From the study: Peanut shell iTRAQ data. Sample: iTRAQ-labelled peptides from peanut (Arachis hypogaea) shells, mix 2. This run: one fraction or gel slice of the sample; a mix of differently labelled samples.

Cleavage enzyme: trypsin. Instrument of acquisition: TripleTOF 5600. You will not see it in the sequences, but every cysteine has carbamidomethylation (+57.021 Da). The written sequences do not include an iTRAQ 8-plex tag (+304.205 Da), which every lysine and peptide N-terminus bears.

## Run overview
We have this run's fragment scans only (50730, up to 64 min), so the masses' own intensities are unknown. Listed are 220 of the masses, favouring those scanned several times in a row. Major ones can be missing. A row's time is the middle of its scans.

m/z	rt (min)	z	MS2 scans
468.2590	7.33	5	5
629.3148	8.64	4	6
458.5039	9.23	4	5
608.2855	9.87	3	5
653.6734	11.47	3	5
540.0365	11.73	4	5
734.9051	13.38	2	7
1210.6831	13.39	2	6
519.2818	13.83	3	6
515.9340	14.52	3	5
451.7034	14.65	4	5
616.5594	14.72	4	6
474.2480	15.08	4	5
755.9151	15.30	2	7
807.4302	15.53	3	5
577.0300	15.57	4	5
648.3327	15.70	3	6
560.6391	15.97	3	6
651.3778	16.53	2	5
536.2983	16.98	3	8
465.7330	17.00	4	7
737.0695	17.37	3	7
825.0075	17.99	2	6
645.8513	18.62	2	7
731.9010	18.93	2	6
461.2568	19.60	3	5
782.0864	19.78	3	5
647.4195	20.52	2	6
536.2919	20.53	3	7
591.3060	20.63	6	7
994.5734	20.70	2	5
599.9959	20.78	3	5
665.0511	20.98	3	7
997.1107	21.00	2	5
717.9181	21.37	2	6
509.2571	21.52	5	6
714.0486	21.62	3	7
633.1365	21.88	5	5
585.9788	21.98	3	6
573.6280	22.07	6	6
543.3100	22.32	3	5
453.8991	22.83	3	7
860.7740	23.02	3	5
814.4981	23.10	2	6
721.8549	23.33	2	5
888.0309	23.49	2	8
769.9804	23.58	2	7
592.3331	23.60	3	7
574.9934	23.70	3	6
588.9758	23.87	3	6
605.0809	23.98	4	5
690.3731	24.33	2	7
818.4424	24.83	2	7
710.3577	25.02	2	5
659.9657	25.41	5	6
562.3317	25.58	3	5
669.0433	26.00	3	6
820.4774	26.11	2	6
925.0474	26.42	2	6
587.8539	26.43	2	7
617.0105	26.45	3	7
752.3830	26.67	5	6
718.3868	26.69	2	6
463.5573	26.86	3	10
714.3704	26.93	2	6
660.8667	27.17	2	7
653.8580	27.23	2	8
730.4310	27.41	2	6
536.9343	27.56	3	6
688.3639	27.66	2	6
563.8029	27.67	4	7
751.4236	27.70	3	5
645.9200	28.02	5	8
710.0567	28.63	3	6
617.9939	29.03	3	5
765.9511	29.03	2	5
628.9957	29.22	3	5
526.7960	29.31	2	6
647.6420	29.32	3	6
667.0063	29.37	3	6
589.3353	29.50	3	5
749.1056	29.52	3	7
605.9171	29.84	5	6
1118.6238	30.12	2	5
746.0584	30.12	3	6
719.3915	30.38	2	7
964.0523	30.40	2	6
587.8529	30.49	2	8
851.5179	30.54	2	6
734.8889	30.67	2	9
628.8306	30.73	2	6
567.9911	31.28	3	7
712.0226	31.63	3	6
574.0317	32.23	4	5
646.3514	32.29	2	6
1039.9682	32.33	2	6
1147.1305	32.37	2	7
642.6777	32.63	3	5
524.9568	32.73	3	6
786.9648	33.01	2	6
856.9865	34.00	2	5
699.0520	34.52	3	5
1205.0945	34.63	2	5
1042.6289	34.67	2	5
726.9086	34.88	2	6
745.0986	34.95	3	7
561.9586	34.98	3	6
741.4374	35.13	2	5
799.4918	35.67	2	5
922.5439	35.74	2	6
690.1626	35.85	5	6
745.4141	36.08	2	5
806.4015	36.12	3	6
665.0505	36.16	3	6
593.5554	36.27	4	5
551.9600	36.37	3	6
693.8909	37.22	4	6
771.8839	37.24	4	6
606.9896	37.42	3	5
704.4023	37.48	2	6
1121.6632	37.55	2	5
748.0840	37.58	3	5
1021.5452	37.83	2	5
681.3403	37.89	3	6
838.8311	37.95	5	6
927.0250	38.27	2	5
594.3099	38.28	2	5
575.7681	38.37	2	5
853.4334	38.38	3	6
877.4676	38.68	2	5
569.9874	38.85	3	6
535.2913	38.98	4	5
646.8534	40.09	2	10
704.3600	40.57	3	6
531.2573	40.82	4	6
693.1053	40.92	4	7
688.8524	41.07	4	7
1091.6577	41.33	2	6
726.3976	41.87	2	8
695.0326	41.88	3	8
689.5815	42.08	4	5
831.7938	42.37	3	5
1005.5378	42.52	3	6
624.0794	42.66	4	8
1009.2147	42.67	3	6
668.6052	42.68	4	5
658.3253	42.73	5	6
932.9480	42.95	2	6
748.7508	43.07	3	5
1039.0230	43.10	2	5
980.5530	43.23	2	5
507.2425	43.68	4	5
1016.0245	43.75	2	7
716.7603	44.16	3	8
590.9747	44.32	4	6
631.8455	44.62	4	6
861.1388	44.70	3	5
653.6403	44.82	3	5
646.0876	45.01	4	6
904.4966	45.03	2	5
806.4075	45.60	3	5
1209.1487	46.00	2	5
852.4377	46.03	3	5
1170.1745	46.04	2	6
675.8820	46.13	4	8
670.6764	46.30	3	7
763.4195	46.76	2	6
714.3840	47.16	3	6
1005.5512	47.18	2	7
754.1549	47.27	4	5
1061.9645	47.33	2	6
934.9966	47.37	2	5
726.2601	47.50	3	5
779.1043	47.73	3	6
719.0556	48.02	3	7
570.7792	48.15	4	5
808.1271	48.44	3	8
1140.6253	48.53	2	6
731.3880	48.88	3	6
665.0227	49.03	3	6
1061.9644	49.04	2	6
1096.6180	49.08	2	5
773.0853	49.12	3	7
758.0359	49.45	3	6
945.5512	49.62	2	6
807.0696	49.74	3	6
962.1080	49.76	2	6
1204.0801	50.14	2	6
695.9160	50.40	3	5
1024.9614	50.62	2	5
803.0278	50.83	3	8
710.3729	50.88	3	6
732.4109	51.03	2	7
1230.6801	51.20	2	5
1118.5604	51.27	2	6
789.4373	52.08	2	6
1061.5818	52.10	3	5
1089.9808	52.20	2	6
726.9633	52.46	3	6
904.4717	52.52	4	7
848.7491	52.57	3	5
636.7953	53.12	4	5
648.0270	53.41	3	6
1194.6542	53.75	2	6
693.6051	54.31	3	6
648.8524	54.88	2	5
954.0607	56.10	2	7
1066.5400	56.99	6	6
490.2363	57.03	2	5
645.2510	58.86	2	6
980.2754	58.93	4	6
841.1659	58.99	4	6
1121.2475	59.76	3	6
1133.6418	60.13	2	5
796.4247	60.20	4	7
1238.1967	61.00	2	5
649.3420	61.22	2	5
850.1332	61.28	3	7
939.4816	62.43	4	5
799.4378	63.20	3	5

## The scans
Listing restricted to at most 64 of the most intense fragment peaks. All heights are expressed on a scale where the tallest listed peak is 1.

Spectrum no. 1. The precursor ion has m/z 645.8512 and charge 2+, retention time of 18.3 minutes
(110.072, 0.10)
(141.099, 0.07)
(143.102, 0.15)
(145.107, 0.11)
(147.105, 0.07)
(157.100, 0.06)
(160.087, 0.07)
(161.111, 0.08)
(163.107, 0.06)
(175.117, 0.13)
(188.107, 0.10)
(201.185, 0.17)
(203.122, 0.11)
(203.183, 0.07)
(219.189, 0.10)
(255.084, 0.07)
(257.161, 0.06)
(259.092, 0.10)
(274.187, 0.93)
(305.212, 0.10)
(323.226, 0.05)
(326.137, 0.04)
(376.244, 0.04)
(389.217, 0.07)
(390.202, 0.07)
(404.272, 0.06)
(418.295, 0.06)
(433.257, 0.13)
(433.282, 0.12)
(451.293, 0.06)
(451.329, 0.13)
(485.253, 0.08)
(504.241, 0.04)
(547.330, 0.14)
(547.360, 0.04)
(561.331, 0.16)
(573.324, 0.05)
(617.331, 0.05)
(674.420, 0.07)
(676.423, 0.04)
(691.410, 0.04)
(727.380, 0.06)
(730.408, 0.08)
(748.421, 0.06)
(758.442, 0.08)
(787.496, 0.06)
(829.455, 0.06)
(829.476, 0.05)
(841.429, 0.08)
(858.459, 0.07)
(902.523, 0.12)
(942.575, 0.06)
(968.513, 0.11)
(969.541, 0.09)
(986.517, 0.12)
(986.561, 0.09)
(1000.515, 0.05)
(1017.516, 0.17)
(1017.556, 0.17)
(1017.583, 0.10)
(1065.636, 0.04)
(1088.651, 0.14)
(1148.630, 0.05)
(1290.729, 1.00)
Possible sequences:
#1 QQLIDDVR - 99%
Explained peaks: 175.117 [y1] | 257.161 [y2-NH3] | 274.187 [y2] | 305.212 [intact tag] | 389.217 [y3] | 504.241 [y4] | 561.331 [b2] | 617.331 [y5] | 674.420 [b3] | 730.408 [y6] | 787.496 [b4] | 841.429 [y7-NH3] | 858.459 [y7] | 902.523 [b5] | 1000.515 [b6-NH3] | 1017.556 [b6] | 1290.729 [prec]

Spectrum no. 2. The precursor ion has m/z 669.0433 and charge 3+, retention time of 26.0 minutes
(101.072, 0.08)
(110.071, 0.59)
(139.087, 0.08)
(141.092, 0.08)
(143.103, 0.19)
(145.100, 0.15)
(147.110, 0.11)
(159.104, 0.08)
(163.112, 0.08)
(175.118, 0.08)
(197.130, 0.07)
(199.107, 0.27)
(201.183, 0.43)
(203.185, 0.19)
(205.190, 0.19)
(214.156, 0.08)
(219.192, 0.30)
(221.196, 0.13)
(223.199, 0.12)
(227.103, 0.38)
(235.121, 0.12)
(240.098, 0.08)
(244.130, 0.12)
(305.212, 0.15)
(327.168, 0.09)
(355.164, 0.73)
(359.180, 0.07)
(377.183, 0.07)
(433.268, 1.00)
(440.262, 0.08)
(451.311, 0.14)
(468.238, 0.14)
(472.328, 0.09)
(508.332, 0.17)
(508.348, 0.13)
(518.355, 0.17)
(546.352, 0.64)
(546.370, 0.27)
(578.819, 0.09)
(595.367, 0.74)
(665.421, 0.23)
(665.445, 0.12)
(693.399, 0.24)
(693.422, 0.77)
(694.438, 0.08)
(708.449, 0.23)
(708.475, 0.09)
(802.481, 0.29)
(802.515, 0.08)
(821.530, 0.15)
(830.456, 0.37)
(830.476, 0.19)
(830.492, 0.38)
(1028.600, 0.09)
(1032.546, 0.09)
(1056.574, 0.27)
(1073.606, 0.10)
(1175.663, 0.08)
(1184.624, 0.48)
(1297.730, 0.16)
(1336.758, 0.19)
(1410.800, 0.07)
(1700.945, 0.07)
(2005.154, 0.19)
Possible sequences:
#1 QLFHPEQLISGK - 99%
Explained peaks: 110.071 [imm(H)] | 199.107 [internal PE-CO] | 227.103 [internal PE] | 305.212 [intact tag] | 433.268 [b1] | 451.311 [y1] | 468.238 [internal PEQL] | 508.332 [y2] | 518.355 [a2] | 546.352 [b2] | 595.367 [y3] | 665.421 [a3] | 693.422 [b3] | 708.449 [y4] | 802.481 [a4] | 821.530 [y5] | 830.476 [b4] | 1056.574 [b6] | 1175.663 [y8] | 1184.624 [b7] | 1297.730 [b8] | 1410.800 [b9] | 2005.154 [prec]

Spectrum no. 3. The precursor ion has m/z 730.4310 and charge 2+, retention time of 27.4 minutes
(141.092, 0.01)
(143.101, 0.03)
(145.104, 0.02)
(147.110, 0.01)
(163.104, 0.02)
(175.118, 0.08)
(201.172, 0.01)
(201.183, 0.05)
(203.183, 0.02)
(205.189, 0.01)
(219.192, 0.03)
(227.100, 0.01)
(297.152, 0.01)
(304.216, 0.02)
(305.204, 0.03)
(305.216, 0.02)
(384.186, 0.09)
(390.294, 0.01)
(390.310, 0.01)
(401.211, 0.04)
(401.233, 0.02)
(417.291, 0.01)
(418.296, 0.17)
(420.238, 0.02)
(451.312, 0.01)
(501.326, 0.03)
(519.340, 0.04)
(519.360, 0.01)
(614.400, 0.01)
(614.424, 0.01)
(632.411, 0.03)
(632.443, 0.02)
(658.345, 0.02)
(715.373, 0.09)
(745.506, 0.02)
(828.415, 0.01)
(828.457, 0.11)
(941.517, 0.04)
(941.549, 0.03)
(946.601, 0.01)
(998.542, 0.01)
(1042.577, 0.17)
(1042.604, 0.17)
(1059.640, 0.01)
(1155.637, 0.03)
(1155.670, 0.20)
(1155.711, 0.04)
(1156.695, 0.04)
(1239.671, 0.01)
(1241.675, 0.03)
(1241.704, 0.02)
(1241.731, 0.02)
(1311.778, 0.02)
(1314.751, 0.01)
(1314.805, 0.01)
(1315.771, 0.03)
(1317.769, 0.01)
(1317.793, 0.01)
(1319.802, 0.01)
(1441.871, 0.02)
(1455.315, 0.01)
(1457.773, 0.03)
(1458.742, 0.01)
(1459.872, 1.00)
Possible sequences:
#1 ITIIGGSIPER - 99%
Explained peaks: 175.118 [y1] | 384.186 [y3-NH3] | 390.294 [a1] | 401.211 [y3] | 418.296 [b1] | 501.326 [b2-H2O] | 519.340 [b2] | 614.424 [b3-H2O] | 658.345 [y6] | 715.373 [y7] | 745.506 [b4] | 828.457 [y8] | 941.549 [y9] | 946.601 [b7] | 1042.577 [y10] | 1459.872 [prec]

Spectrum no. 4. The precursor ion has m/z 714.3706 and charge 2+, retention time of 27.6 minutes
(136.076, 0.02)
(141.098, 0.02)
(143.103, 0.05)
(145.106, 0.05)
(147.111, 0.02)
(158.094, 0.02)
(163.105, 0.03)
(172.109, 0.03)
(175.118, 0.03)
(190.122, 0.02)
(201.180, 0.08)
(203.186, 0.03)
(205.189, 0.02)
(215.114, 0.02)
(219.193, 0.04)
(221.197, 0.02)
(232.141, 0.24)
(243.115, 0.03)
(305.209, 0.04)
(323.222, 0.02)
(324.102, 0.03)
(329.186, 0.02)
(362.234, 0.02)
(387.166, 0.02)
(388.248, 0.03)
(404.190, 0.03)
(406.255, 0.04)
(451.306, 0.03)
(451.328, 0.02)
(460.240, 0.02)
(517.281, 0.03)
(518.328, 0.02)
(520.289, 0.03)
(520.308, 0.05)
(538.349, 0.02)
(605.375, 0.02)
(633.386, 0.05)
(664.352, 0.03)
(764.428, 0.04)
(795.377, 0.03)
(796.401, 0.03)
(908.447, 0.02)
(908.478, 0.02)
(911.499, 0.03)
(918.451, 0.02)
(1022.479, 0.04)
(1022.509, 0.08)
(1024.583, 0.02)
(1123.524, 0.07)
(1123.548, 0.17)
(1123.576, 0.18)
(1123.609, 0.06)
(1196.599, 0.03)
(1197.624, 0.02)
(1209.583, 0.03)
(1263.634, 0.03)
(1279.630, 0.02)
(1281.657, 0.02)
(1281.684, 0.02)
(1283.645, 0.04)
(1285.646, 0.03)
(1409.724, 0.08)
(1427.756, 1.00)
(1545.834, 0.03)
Possible sequences:
#1 TNIMFLGDGR - 95%
Explained peaks: 158.094 [y1-NH3] | 175.118 [y1] | 215.114 [y2-NH3] | 232.141 [y2] | 387.166 [y4-NH3] | 404.190 [y4] | 406.255 [b1] | 517.281 [y5] | 520.308 [b2] | 633.386 [b3] | 664.352 [y6] | 764.428 [b4] | 795.377 [y7] | 908.478 [y8] | 911.499 [b5] | 1022.509 [y9] | 1024.583 [b6] | 1427.756 [prec]

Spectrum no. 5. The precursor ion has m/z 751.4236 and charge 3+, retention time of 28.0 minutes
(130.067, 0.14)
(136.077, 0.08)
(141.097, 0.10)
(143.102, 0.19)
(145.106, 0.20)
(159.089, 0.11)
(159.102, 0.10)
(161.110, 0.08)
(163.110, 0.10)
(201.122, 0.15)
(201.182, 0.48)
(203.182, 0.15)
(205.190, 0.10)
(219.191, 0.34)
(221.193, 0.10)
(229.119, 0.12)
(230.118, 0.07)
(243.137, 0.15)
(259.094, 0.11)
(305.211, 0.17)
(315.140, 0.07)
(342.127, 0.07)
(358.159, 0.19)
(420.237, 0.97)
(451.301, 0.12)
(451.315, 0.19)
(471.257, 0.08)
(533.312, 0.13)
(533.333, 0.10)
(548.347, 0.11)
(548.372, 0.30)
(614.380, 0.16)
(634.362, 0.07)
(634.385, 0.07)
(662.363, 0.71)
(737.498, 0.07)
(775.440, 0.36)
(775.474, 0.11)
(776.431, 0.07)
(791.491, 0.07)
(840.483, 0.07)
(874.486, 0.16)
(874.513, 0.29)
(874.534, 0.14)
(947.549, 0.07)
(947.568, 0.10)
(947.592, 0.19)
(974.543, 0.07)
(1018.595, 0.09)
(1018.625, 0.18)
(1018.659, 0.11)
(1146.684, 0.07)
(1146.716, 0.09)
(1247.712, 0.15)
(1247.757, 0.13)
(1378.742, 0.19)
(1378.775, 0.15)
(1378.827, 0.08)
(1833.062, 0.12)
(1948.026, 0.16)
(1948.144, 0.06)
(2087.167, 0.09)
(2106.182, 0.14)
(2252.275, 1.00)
Possible sequences:
#1 DIELVMTQAGVSRPK - 99%
Explained peaks: 305.211 [intact tag] | 420.237 [b1] | 451.315 [y1] | 548.372 [y2] | 634.362 [a3] | 662.363 [b3] | 775.440 [b4] | 791.491 [y4] | 874.513 [b5] | 947.592 [y6] | 1018.625 [y7] | 1146.684 [y8] | 1378.775 [y10] | 1833.062 [y14] | 2252.275 [prec]

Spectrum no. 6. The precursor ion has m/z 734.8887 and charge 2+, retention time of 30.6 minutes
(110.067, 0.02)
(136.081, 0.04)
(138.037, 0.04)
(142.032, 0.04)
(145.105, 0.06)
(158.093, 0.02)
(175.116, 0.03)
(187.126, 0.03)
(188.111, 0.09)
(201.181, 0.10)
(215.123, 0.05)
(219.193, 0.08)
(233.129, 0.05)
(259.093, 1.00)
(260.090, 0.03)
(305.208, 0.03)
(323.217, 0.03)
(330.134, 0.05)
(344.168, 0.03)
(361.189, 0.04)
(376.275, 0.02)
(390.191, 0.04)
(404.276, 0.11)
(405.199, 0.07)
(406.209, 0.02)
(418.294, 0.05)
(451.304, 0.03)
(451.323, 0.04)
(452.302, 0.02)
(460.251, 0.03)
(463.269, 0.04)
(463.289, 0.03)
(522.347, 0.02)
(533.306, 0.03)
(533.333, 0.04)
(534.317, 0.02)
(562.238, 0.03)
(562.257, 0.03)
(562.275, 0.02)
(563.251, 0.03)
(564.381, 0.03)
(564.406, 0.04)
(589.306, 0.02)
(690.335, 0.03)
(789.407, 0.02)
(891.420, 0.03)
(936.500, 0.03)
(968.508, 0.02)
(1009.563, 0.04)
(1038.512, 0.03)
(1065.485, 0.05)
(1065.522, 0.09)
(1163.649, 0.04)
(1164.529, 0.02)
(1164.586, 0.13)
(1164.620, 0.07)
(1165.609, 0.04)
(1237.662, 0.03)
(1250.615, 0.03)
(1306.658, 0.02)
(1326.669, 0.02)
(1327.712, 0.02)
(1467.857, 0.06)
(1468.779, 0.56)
Possible sequences:
#1 VEFVTEVEGR - 90%
Explained peaks: 158.093 [y1-NH3] | 175.116 [y1] | 361.189 [y3] | 404.276 [b1] | 460.251 [y4] | 533.333 [b2] | 690.335 [y6] | 789.407 [y7] | 1009.563 [b6] | 1065.522 [y9] | 1237.662 [b8]

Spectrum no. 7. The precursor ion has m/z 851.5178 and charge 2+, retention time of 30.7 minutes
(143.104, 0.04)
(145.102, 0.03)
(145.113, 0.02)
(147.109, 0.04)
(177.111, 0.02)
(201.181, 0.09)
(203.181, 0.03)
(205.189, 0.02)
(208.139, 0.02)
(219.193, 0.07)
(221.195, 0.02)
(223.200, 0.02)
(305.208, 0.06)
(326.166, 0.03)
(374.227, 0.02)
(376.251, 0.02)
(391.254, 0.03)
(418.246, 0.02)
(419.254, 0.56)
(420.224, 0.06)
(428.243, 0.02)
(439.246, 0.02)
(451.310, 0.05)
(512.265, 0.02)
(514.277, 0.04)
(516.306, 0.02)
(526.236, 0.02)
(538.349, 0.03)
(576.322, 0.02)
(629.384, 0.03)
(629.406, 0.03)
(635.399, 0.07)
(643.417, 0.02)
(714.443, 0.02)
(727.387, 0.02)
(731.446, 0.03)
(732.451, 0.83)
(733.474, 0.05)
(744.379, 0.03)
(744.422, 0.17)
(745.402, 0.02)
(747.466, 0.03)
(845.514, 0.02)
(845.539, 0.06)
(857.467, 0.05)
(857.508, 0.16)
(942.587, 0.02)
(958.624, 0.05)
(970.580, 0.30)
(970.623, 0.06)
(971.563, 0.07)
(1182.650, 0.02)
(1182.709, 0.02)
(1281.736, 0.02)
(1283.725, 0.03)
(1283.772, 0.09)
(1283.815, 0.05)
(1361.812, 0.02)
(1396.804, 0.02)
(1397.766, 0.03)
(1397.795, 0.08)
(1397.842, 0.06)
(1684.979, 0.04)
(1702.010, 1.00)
Possible sequences:
#1 NPLDLLPPSK - 99%
Explained peaks: 391.254 [a1] | 419.254 [b1] | 451.310 [y1] | 516.306 [b2] | 538.349 [y2] | 629.384 [b3] | 635.399 [y3] | 714.443 [y4-H2O] | 727.387 [b4-NH3] | 732.451 [y4] | 744.422 [b4] | 845.539 [y5] | 857.508 [b5] | 942.587 [a6] | 958.624 [y6] | 970.580 [b6] | 1283.772 [y9]

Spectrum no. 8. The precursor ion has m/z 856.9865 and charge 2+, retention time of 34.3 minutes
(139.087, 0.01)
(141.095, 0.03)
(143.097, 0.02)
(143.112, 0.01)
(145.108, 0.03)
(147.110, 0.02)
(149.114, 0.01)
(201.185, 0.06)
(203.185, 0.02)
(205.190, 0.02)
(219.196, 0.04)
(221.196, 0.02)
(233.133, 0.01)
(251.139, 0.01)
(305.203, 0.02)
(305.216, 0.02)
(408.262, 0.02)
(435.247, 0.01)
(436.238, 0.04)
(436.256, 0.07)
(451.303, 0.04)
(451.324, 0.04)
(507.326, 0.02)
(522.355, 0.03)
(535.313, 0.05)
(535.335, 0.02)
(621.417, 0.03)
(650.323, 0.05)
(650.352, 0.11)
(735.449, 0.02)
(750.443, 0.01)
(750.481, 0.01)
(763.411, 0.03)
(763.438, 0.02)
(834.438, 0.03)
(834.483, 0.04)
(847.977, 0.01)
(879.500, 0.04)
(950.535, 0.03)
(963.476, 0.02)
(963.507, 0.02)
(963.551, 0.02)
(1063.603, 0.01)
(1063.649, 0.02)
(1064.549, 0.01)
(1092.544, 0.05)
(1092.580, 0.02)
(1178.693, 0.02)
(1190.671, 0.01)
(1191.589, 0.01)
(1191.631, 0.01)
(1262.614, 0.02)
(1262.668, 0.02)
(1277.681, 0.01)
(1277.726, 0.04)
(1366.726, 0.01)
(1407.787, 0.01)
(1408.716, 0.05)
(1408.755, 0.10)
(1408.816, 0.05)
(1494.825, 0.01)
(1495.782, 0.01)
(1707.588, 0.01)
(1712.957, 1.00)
Possible sequences:
#1 MVDLAEEVAK - 99%
Explained peaks: 305.216 [intact tag] | 408.262 [a1] | 436.256 [b1] | 451.324 [y1] | 507.326 [a2] | 522.355 [y2] | 535.313 [b2] | 621.417 [y3] | 650.352 [b3] | 750.481 [y4] | 763.438 [b4] | 834.483 [b5] | 847.977 [prec-H2O 2+] | 879.500 [y5] | 950.535 [y6] | 963.507 [b6] | 1063.649 [y7] | 1092.544 [b7] | 1191.631 [b8] | 1262.668 [b9] | 1277.726 [y9]

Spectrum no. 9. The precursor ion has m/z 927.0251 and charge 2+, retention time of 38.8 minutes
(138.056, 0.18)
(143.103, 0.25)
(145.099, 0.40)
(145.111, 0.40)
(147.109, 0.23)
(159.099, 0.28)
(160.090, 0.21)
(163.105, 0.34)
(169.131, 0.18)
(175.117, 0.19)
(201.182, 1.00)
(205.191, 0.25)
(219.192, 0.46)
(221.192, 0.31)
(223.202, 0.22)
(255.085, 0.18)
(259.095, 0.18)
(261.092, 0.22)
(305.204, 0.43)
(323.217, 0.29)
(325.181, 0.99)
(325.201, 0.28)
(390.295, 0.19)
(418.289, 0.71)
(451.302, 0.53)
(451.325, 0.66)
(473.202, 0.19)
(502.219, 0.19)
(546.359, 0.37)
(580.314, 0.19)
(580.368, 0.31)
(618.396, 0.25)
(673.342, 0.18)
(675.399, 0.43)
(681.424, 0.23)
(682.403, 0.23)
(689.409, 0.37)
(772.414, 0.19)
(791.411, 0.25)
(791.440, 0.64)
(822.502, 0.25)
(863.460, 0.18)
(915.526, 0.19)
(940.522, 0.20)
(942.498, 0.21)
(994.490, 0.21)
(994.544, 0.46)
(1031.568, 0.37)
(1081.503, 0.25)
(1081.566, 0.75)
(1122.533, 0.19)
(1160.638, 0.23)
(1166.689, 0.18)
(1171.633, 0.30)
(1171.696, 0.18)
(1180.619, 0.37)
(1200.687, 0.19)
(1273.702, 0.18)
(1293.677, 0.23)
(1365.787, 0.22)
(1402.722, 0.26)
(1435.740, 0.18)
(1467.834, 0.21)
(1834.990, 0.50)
Possible sequences:
#1 LQELQDELEK - 98%
Explained peaks: 390.295 [a1] | 418.289 [b1] | 451.325 [y1] | 546.359 [b2] | 580.368 [y2] | 675.399 [b3] | 822.502 [y4] | 1031.568 [b6] | 1160.638 [y7-H2O] | 1273.702 [b8] | 1402.722 [b9] | 1435.740 [y9]

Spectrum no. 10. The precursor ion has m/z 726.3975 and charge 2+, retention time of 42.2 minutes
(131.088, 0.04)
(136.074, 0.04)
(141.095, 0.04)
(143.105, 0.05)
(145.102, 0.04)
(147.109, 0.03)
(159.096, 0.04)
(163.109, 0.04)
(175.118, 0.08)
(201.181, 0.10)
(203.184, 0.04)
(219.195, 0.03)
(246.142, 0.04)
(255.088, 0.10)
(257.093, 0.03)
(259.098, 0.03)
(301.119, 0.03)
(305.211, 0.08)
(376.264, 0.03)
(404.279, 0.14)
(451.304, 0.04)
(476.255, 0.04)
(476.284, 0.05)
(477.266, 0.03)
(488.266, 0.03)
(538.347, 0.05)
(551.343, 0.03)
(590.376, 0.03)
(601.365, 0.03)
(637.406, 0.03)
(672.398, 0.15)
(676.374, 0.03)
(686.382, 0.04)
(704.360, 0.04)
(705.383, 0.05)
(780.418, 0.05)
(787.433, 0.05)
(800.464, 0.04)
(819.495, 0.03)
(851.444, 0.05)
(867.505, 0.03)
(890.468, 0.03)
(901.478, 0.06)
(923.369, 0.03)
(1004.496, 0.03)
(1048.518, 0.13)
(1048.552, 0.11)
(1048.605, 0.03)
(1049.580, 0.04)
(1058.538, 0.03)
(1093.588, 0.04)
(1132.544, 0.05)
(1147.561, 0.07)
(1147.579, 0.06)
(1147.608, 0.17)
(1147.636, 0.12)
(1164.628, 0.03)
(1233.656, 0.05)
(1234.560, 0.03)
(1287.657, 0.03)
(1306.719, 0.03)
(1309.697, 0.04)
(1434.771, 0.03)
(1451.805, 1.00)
Possible sequences:
#1 VFNDAIEALR - 99%
Explained peaks: 175.118 [y1] | 305.211 [intact tag] | 404.279 [b1] | 551.343 [b2] | 601.365 [y5] | 637.406 [a3] | 672.398 [y6] | 780.418 [b4] | 787.433 [y7] | 851.444 [b5] | 901.478 [y8] | 1048.552 [y9] | 1093.588 [b7] | 1147.579 [b8-NH3] | 1164.628 [b8] | 1451.805 [prec]

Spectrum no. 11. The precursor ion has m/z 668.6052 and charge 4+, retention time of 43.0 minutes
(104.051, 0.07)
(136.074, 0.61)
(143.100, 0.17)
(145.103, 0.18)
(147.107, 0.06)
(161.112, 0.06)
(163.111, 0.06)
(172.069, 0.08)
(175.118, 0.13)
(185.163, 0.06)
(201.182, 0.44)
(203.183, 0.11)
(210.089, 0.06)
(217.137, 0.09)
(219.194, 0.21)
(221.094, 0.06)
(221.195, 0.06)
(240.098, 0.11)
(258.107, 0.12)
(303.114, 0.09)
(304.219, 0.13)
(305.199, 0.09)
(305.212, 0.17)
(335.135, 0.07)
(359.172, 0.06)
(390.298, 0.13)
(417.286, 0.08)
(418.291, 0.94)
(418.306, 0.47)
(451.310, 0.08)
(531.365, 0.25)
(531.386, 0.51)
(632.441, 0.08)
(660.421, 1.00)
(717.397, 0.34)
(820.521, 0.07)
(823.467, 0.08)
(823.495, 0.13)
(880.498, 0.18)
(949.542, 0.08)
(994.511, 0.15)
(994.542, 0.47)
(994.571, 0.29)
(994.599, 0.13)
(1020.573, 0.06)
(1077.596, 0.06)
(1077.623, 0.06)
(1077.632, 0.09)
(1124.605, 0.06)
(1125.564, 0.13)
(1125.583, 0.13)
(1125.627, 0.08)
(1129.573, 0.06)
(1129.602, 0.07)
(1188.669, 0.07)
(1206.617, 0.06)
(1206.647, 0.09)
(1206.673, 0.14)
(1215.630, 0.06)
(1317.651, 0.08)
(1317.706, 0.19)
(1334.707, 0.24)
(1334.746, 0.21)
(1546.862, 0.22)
Possible sequences:
#1 LLEYGNMLVQEQENVKR - 99%
Explained peaks: 104.051 [imm(M)] | 136.074 [imm(Y)] | 172.069 [internal GN] | 175.118 [y1] | 240.098 [internal QE-H2O] | 258.107 [internal QE] | 304.219 [y2 2+] | 305.212 [intact tag] | 335.135 [internal YGN] | 359.172 [internal NML] | 390.298 [a1] | 418.291 [b1] | 531.386 [b2] | 660.421 [b3] | 717.397 [y9 2+] | 820.521 [y4] | 823.495 [b4] | 880.498 [b5] | 994.542 [b6] | 1077.632 [y6] | 1125.583 [b7] | 1188.669 [y7-H2O] | 1206.673 [y7] | 1317.706 [y8-NH3] | 1334.746 [y8] | 1546.862 [y10]

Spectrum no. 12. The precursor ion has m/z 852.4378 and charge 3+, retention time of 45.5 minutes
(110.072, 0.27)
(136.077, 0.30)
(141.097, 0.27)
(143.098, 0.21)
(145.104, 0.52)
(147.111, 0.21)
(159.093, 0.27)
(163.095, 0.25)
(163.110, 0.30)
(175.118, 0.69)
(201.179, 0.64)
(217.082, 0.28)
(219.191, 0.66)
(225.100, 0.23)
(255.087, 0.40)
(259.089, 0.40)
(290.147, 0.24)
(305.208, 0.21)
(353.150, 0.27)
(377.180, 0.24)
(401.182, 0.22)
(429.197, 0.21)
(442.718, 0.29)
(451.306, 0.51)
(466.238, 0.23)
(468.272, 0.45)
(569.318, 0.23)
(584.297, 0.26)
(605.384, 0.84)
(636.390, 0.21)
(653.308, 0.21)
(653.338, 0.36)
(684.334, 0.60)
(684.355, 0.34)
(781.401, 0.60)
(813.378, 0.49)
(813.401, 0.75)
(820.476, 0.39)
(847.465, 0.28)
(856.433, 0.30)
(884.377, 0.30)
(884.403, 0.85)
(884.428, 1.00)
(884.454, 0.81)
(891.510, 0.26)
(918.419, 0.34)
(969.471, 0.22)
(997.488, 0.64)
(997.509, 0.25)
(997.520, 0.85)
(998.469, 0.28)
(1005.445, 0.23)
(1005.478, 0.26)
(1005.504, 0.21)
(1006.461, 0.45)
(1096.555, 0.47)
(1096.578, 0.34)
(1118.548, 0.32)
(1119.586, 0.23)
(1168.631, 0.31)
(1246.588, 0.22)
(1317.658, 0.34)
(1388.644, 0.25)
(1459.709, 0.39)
Possible sequences:
#1 YTDEALVAAAQLSHQYISDR - 99%
Explained peaks: 110.072 [imm(H)] | 136.077 [imm(Y)] | 175.118 [y1] | 290.147 [y2] | 377.180 [y3] | 429.197 [internal DEAL] | 466.238 [internal QLSH] | 468.272 [b1] | 569.318 [b2] | 653.338 [y5] | 684.355 [b3] | 813.401 [b4] | 856.433 [a5] | 884.428 [b5] | 997.520 [b6] | 1005.478 [y8] | 1096.578 [b7] | 1118.548 [y9] | 1317.658 [y11] | 1459.709 [y13]

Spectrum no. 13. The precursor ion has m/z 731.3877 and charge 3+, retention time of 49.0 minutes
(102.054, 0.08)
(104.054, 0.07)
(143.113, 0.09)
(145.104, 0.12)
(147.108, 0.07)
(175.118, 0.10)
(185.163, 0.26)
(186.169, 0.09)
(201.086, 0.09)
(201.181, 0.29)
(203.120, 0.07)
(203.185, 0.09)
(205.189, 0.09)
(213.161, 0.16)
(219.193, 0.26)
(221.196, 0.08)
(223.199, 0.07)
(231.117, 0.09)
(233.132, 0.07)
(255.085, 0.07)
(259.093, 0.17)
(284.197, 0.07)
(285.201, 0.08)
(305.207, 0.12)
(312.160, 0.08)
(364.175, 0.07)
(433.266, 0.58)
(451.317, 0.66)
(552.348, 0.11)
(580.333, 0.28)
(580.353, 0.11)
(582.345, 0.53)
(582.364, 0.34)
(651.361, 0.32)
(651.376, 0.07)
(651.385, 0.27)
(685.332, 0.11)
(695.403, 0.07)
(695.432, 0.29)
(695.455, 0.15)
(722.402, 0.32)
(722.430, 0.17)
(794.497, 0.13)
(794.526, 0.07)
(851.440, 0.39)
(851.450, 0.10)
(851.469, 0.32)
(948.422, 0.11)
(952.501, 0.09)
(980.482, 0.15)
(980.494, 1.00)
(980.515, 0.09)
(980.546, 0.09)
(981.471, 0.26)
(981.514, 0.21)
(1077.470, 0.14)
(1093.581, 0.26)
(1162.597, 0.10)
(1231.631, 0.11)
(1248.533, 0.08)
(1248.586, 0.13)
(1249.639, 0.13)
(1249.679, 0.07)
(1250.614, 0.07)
Possible sequences:
#1 QFAAEEISSMVLMK - 99%
Explained peaks: 102.054 [imm(E)] | 104.054 [imm(M)] | 433.266 [b1] | 451.317 [y1] | 552.348 [a2] | 580.333 [b2] | 582.364 [y2] | 651.376 [b3] | 695.432 [y3] | 722.402 [b4] | 794.497 [y4] | 851.450 [b5] | 952.501 [a6] | 980.494 [b6] | 1093.581 [b7] | 1162.597 [b8-H2O] | 1249.639 [b9-H2O] | 1250.614 [b9-NH3]

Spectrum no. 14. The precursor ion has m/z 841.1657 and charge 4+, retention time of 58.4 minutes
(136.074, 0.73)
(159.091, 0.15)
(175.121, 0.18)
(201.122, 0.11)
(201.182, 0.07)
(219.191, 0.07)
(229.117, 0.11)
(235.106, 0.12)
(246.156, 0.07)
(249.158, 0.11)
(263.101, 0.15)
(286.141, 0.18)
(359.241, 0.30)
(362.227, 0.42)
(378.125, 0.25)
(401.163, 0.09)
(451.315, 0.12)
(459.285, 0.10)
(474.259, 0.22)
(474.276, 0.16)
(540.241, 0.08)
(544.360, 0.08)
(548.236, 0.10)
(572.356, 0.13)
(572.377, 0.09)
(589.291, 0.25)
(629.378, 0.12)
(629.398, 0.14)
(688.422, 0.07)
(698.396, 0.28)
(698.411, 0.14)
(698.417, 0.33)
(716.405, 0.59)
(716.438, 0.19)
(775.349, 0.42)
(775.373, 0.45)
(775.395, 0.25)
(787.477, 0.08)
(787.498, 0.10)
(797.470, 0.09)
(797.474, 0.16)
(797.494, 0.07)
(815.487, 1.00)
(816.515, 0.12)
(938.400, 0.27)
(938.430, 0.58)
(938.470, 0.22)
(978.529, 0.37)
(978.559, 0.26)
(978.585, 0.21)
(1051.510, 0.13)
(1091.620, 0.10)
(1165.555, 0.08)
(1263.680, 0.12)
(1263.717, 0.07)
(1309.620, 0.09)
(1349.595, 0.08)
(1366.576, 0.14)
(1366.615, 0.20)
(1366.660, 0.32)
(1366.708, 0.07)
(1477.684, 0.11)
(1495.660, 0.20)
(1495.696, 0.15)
Possible sequences:
#1 GPLGSVYLDGIDFDIEGGSNLYWDDLAR - 99%
Explained peaks: 136.074 [imm(Y)] | 159.091 [imm(W)] | 175.121 [y1] | 201.122 [internal LD-CO] | 229.117 [internal LD] | 235.106 [internal DF-CO] | 246.156 [y2] | 263.101 [internal DF] | 286.141 [y5-H2O 2+] | 359.241 [y3] | 362.227 [b1] | 459.285 [b2] | 474.259 [y4] | 572.377 [b3] | 589.291 [y5] | 629.398 [b4] | 698.411 [b5-H2O] | 716.438 [b5] | 775.373 [y6] | 787.498 [a6] | 797.474 [b6-H2O] | 815.487 [b6] | 938.430 [y7] | 978.559 [b7] | 1051.510 [y8] | 1091.620 [b8] | 1165.555 [y9] | 1263.680 [b10] | 1309.620 [y11] | 1349.595 [y12-NH3] | 1366.660 [y12] | 1477.684 [y13-H2O] | 1495.696 [y13]

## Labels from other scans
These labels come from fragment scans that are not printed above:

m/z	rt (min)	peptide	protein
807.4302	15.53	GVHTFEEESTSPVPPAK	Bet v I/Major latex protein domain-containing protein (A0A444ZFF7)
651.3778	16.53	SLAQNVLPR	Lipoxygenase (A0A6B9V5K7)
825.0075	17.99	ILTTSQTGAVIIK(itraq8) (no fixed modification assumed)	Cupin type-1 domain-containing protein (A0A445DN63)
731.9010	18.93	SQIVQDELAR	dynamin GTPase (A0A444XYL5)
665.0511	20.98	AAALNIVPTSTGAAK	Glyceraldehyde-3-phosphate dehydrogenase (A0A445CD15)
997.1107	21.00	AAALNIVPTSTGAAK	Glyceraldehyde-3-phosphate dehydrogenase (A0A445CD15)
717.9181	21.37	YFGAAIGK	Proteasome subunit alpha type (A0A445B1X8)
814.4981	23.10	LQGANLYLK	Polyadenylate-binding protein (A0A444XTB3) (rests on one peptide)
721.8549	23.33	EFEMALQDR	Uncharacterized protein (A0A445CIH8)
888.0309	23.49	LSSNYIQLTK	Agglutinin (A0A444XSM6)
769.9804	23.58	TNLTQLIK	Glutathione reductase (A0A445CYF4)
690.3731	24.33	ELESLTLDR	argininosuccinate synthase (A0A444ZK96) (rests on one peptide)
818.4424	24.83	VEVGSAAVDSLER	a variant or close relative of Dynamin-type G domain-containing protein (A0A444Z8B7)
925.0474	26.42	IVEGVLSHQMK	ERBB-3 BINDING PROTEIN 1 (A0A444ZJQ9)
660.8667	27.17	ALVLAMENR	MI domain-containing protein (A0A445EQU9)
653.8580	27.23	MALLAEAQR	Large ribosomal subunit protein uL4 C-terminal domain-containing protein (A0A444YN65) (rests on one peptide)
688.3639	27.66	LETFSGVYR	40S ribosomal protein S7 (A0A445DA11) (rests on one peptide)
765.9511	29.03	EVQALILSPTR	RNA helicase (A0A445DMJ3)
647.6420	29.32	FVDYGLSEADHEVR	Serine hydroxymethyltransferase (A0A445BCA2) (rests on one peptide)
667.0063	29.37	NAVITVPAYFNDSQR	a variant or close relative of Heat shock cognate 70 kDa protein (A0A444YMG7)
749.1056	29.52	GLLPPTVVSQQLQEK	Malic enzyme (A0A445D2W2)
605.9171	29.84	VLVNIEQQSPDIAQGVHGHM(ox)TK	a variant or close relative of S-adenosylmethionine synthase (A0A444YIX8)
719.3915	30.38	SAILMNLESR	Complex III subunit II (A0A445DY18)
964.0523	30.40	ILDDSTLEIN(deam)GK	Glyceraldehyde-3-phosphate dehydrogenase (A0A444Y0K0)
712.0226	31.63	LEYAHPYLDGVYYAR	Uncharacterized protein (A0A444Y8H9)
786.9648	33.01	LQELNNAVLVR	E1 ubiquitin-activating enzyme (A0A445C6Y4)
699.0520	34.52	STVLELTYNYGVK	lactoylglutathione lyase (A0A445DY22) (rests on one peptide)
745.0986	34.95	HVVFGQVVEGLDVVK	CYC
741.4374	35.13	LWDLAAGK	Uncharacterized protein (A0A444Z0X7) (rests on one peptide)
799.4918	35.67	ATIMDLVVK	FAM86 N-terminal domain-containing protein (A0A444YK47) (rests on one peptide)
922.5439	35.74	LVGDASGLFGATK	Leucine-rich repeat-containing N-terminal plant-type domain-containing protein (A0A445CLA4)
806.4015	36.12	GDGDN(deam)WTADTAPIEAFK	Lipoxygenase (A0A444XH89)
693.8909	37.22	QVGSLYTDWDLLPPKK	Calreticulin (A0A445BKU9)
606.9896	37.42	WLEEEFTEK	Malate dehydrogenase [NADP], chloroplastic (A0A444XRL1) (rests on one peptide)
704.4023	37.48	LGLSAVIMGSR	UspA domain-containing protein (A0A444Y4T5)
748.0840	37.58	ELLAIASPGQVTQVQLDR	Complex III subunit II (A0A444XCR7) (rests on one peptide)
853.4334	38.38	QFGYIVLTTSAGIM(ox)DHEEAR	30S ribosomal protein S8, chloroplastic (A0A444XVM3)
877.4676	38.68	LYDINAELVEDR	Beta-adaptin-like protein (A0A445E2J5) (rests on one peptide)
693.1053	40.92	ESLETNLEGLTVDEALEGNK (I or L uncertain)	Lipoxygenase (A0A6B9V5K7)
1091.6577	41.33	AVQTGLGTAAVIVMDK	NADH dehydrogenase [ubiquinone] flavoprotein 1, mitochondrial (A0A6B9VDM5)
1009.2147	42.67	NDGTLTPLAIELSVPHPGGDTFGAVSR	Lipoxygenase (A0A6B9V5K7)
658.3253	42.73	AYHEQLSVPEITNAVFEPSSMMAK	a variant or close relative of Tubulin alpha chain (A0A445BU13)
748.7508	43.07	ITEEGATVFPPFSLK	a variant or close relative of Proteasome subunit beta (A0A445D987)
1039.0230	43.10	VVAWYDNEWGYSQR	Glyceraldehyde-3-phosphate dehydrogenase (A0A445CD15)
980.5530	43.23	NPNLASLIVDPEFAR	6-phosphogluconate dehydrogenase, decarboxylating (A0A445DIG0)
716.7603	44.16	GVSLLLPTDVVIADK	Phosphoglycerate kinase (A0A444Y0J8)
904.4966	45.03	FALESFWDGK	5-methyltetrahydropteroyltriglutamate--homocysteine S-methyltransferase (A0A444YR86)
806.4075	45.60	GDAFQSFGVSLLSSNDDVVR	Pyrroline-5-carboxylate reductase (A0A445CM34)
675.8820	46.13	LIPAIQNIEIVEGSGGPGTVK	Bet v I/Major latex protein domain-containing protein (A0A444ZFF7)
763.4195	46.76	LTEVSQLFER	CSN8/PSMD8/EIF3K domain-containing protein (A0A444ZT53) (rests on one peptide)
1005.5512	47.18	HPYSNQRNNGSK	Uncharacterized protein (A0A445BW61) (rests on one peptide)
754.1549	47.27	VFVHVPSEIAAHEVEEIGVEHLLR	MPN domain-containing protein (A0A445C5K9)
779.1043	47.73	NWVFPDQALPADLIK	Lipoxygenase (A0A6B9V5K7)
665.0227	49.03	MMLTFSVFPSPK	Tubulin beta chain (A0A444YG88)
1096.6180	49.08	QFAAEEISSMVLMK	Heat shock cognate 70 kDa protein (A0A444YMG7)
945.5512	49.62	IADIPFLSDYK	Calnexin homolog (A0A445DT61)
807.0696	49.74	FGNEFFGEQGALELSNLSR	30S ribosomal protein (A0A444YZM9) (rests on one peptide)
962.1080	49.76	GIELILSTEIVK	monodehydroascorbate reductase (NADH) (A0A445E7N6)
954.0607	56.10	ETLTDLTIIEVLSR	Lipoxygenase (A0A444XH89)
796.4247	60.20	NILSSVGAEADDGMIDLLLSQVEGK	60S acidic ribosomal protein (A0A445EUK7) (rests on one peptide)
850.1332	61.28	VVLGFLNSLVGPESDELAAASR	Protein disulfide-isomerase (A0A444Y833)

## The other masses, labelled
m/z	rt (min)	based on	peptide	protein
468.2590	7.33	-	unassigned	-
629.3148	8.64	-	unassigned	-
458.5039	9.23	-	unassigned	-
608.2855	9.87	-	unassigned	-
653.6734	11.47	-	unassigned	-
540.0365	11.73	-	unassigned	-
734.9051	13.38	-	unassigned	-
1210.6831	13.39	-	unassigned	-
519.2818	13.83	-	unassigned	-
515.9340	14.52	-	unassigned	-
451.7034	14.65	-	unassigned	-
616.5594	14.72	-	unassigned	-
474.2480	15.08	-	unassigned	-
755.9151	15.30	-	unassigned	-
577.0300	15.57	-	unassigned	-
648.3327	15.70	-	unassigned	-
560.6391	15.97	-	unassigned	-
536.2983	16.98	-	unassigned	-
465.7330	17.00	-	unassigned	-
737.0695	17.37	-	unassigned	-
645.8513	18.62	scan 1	QQLIDDVR	6-phosphogluconate dehydrogenase, decarboxylating (A0A445DAZ1)
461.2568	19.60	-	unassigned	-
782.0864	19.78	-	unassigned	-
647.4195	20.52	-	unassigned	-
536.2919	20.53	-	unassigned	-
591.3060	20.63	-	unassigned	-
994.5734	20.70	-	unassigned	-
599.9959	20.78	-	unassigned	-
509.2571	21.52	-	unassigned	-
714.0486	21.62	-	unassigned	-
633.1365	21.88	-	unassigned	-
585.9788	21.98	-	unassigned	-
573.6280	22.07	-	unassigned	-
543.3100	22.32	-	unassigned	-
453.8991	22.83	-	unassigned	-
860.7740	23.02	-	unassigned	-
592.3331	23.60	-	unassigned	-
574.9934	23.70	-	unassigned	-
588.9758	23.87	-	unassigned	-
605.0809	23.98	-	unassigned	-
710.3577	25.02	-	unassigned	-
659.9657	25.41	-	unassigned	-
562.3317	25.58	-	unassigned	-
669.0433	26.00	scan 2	QLFHPEQLISGK	Tubulin alpha chain (A0A445BU13)
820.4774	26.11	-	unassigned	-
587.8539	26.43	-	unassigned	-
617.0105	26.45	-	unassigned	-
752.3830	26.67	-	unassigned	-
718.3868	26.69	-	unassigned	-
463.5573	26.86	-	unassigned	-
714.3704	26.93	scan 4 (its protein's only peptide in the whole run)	TNIMFLGDGR	Pectinesterase (A0A445AD05) (rests on one peptide)
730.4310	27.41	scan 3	ITIIGGSIPER	CN hydrolase domain-containing protein (A0A445B273)
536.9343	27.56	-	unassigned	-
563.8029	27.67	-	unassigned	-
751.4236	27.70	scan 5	DIELVMTQAGVSRPK	NAC-A/B domain-containing protein (A0A445B167)
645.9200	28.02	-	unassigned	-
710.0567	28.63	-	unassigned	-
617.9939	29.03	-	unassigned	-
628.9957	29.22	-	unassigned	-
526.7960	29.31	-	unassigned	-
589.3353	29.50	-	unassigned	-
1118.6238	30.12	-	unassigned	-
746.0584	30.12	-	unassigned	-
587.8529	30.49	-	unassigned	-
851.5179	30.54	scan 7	NPLDLLPPSK	Elongation factor 1-gamma (A0A445ADV8)
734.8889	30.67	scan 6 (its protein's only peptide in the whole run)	VEFVTEVEGR	Ferredoxin thioredoxin reductase alpha chain domain-containing protein (A0A445D470) (rests on one peptide)
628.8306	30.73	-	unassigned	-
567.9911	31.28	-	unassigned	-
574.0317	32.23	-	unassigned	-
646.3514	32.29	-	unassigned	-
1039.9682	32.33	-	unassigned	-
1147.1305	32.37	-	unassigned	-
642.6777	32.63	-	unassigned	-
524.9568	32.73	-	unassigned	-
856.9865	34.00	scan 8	MVDLAEEVAK	E1 ubiquitin-activating enzyme (A0A445C6Y4)
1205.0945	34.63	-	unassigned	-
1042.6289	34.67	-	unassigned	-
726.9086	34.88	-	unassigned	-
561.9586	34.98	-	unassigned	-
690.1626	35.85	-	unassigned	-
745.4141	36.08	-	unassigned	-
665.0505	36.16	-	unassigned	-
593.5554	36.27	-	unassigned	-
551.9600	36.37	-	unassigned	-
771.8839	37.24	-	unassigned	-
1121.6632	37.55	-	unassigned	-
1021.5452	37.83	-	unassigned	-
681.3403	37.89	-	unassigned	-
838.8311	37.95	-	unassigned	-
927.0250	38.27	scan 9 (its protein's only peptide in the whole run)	LQELQDELEK	NAP1-related protein (A0A444ZQ09) (rests on one peptide)
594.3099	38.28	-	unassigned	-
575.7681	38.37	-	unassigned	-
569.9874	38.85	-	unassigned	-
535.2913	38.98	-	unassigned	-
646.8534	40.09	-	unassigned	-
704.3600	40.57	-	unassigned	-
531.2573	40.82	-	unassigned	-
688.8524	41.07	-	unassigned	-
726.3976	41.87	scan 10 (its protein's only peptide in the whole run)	VFNDAIEALR	beta-ketoacyl-[acyl-carrier-protein] synthase I (A0A445EPL9) (rests on one peptide)
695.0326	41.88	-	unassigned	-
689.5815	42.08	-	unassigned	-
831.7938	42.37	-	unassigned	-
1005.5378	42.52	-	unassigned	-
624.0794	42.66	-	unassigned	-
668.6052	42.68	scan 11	LLEYGNMLVQEQENVKR	Ribulose bisphosphate carboxylase/oxygenase activase, chloroplastic (A0A445DQJ5)
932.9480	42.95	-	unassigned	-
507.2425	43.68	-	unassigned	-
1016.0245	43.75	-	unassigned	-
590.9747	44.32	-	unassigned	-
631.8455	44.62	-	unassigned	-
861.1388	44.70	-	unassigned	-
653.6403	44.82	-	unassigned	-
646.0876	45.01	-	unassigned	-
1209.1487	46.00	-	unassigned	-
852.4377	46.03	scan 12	YTDEALVAAAQLSHQYISDR	UVR domain-containing protein (A0A444ZYU1)
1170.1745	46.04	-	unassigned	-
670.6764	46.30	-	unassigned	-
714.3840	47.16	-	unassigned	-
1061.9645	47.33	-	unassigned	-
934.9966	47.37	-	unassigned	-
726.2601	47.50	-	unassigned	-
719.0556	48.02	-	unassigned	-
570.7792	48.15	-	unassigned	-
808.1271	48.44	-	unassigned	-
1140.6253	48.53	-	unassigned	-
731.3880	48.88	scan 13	QFAAEEISSMVLMK	Heat shock cognate 70 kDa protein (A0A444YMG7)
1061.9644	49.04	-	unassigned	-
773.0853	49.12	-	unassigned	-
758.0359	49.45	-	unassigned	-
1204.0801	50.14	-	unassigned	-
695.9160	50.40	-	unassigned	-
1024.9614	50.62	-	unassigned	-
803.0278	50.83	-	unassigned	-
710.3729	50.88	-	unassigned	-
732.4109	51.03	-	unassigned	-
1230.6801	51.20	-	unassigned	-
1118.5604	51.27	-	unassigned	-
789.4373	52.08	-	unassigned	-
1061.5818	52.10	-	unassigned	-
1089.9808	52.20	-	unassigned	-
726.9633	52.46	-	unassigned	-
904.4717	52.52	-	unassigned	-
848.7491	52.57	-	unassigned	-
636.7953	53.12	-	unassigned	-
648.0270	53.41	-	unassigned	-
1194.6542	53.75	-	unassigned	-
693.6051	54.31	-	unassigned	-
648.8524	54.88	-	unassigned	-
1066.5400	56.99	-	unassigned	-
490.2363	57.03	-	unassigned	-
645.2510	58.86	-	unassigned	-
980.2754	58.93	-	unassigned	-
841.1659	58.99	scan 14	GPLGSVYLDGIDFDIEGGSNLYWDDLAR	Acidic endochitinase (A0A6B9VCC1)
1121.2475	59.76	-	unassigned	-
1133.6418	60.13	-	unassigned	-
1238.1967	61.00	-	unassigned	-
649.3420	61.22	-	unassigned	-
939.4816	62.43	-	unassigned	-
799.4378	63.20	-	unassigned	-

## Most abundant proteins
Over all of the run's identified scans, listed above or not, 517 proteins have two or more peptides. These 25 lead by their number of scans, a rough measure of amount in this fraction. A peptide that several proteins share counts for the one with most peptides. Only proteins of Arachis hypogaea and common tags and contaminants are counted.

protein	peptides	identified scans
Alpha-methyl-mannoside-specific lectin (Q70DJ5)	10	208
Polyubiquitin (Ahy_A03g015035, A0A445A4C5)	3	70
Lipoxygenase (DS421_19g647410, A0A6B9V5K7)	12	67
Lectin (Ahy_B09g098987, A0A444XSL0)	12	62
Heat shock cognate 70 kDa protein (Ahy_B06g081994, A0A444YMG7)	14	60
Lipoxygenase (Ahy_B09g095845, A0A444XH89)	16	53
Bet v I/Major latex protein domain-containing protein (Ahy_B04g070188, A0A444ZFF7)	6	41
D-3-phosphoglycerate dehydrogenase (Ahy_B09g099960, A0A444XV99)	11	37
ATP synthase subunit alpha (atp1, A0A8F2YUP9)	3	37
Chaperonin CPN60-2 (Ahy_A09g042888, A0A445BH25)	12	35
Triosephosphate isomerase (Ahy_B08g094191, A0A444Y8D3)	5	34
5-methyltetrahydropteroyltriglutamate--homocysteine S-methyltransferase (Ahy_B06g084100, A0A444YR86)	10	32
Ribulose bisphosphate carboxylase large chain (rbcL, A0A191UJ50)	8	31
Legume lectin domain-containing protein (Ahy_A09g041438, A0A445BCR7)	5	30
Tyrosinase copper-binding domain-containing protein (Ahy_A03g010959, A0A445DP80)	3	29
Tr-type G domain-containing protein (Ahy_B08g091358, A0A444Y212)	8	27
Tubulin beta chain (Ahy_B06g079820, A0A444YG88)	7	27
Luminal-binding protein (Ahy_B03g064609, A0A444ZZY1)	6	26
S-adenosylmethionine synthase (Ahy_A01g000520, A0A445EKE3)	2	26
Tubulin alpha chain (Ahy_A07g033303, A0A445BU13)	4	25
Catalase (Ahy_A08g037744, A0A445BRP0)	9	23
Calreticulin (Ahy_A09g044816, A0A445BKU9)	6	23
Elongation factor Tu (Ahy_B03g068713, A0A445AB33)	4	22
NAC-A/B domain-containing protein (Ahy_A10g046983, A0A445B167)	4	22
Clathrin heavy chain (Ahy_A07g031850, A0A445C5B9)	12	21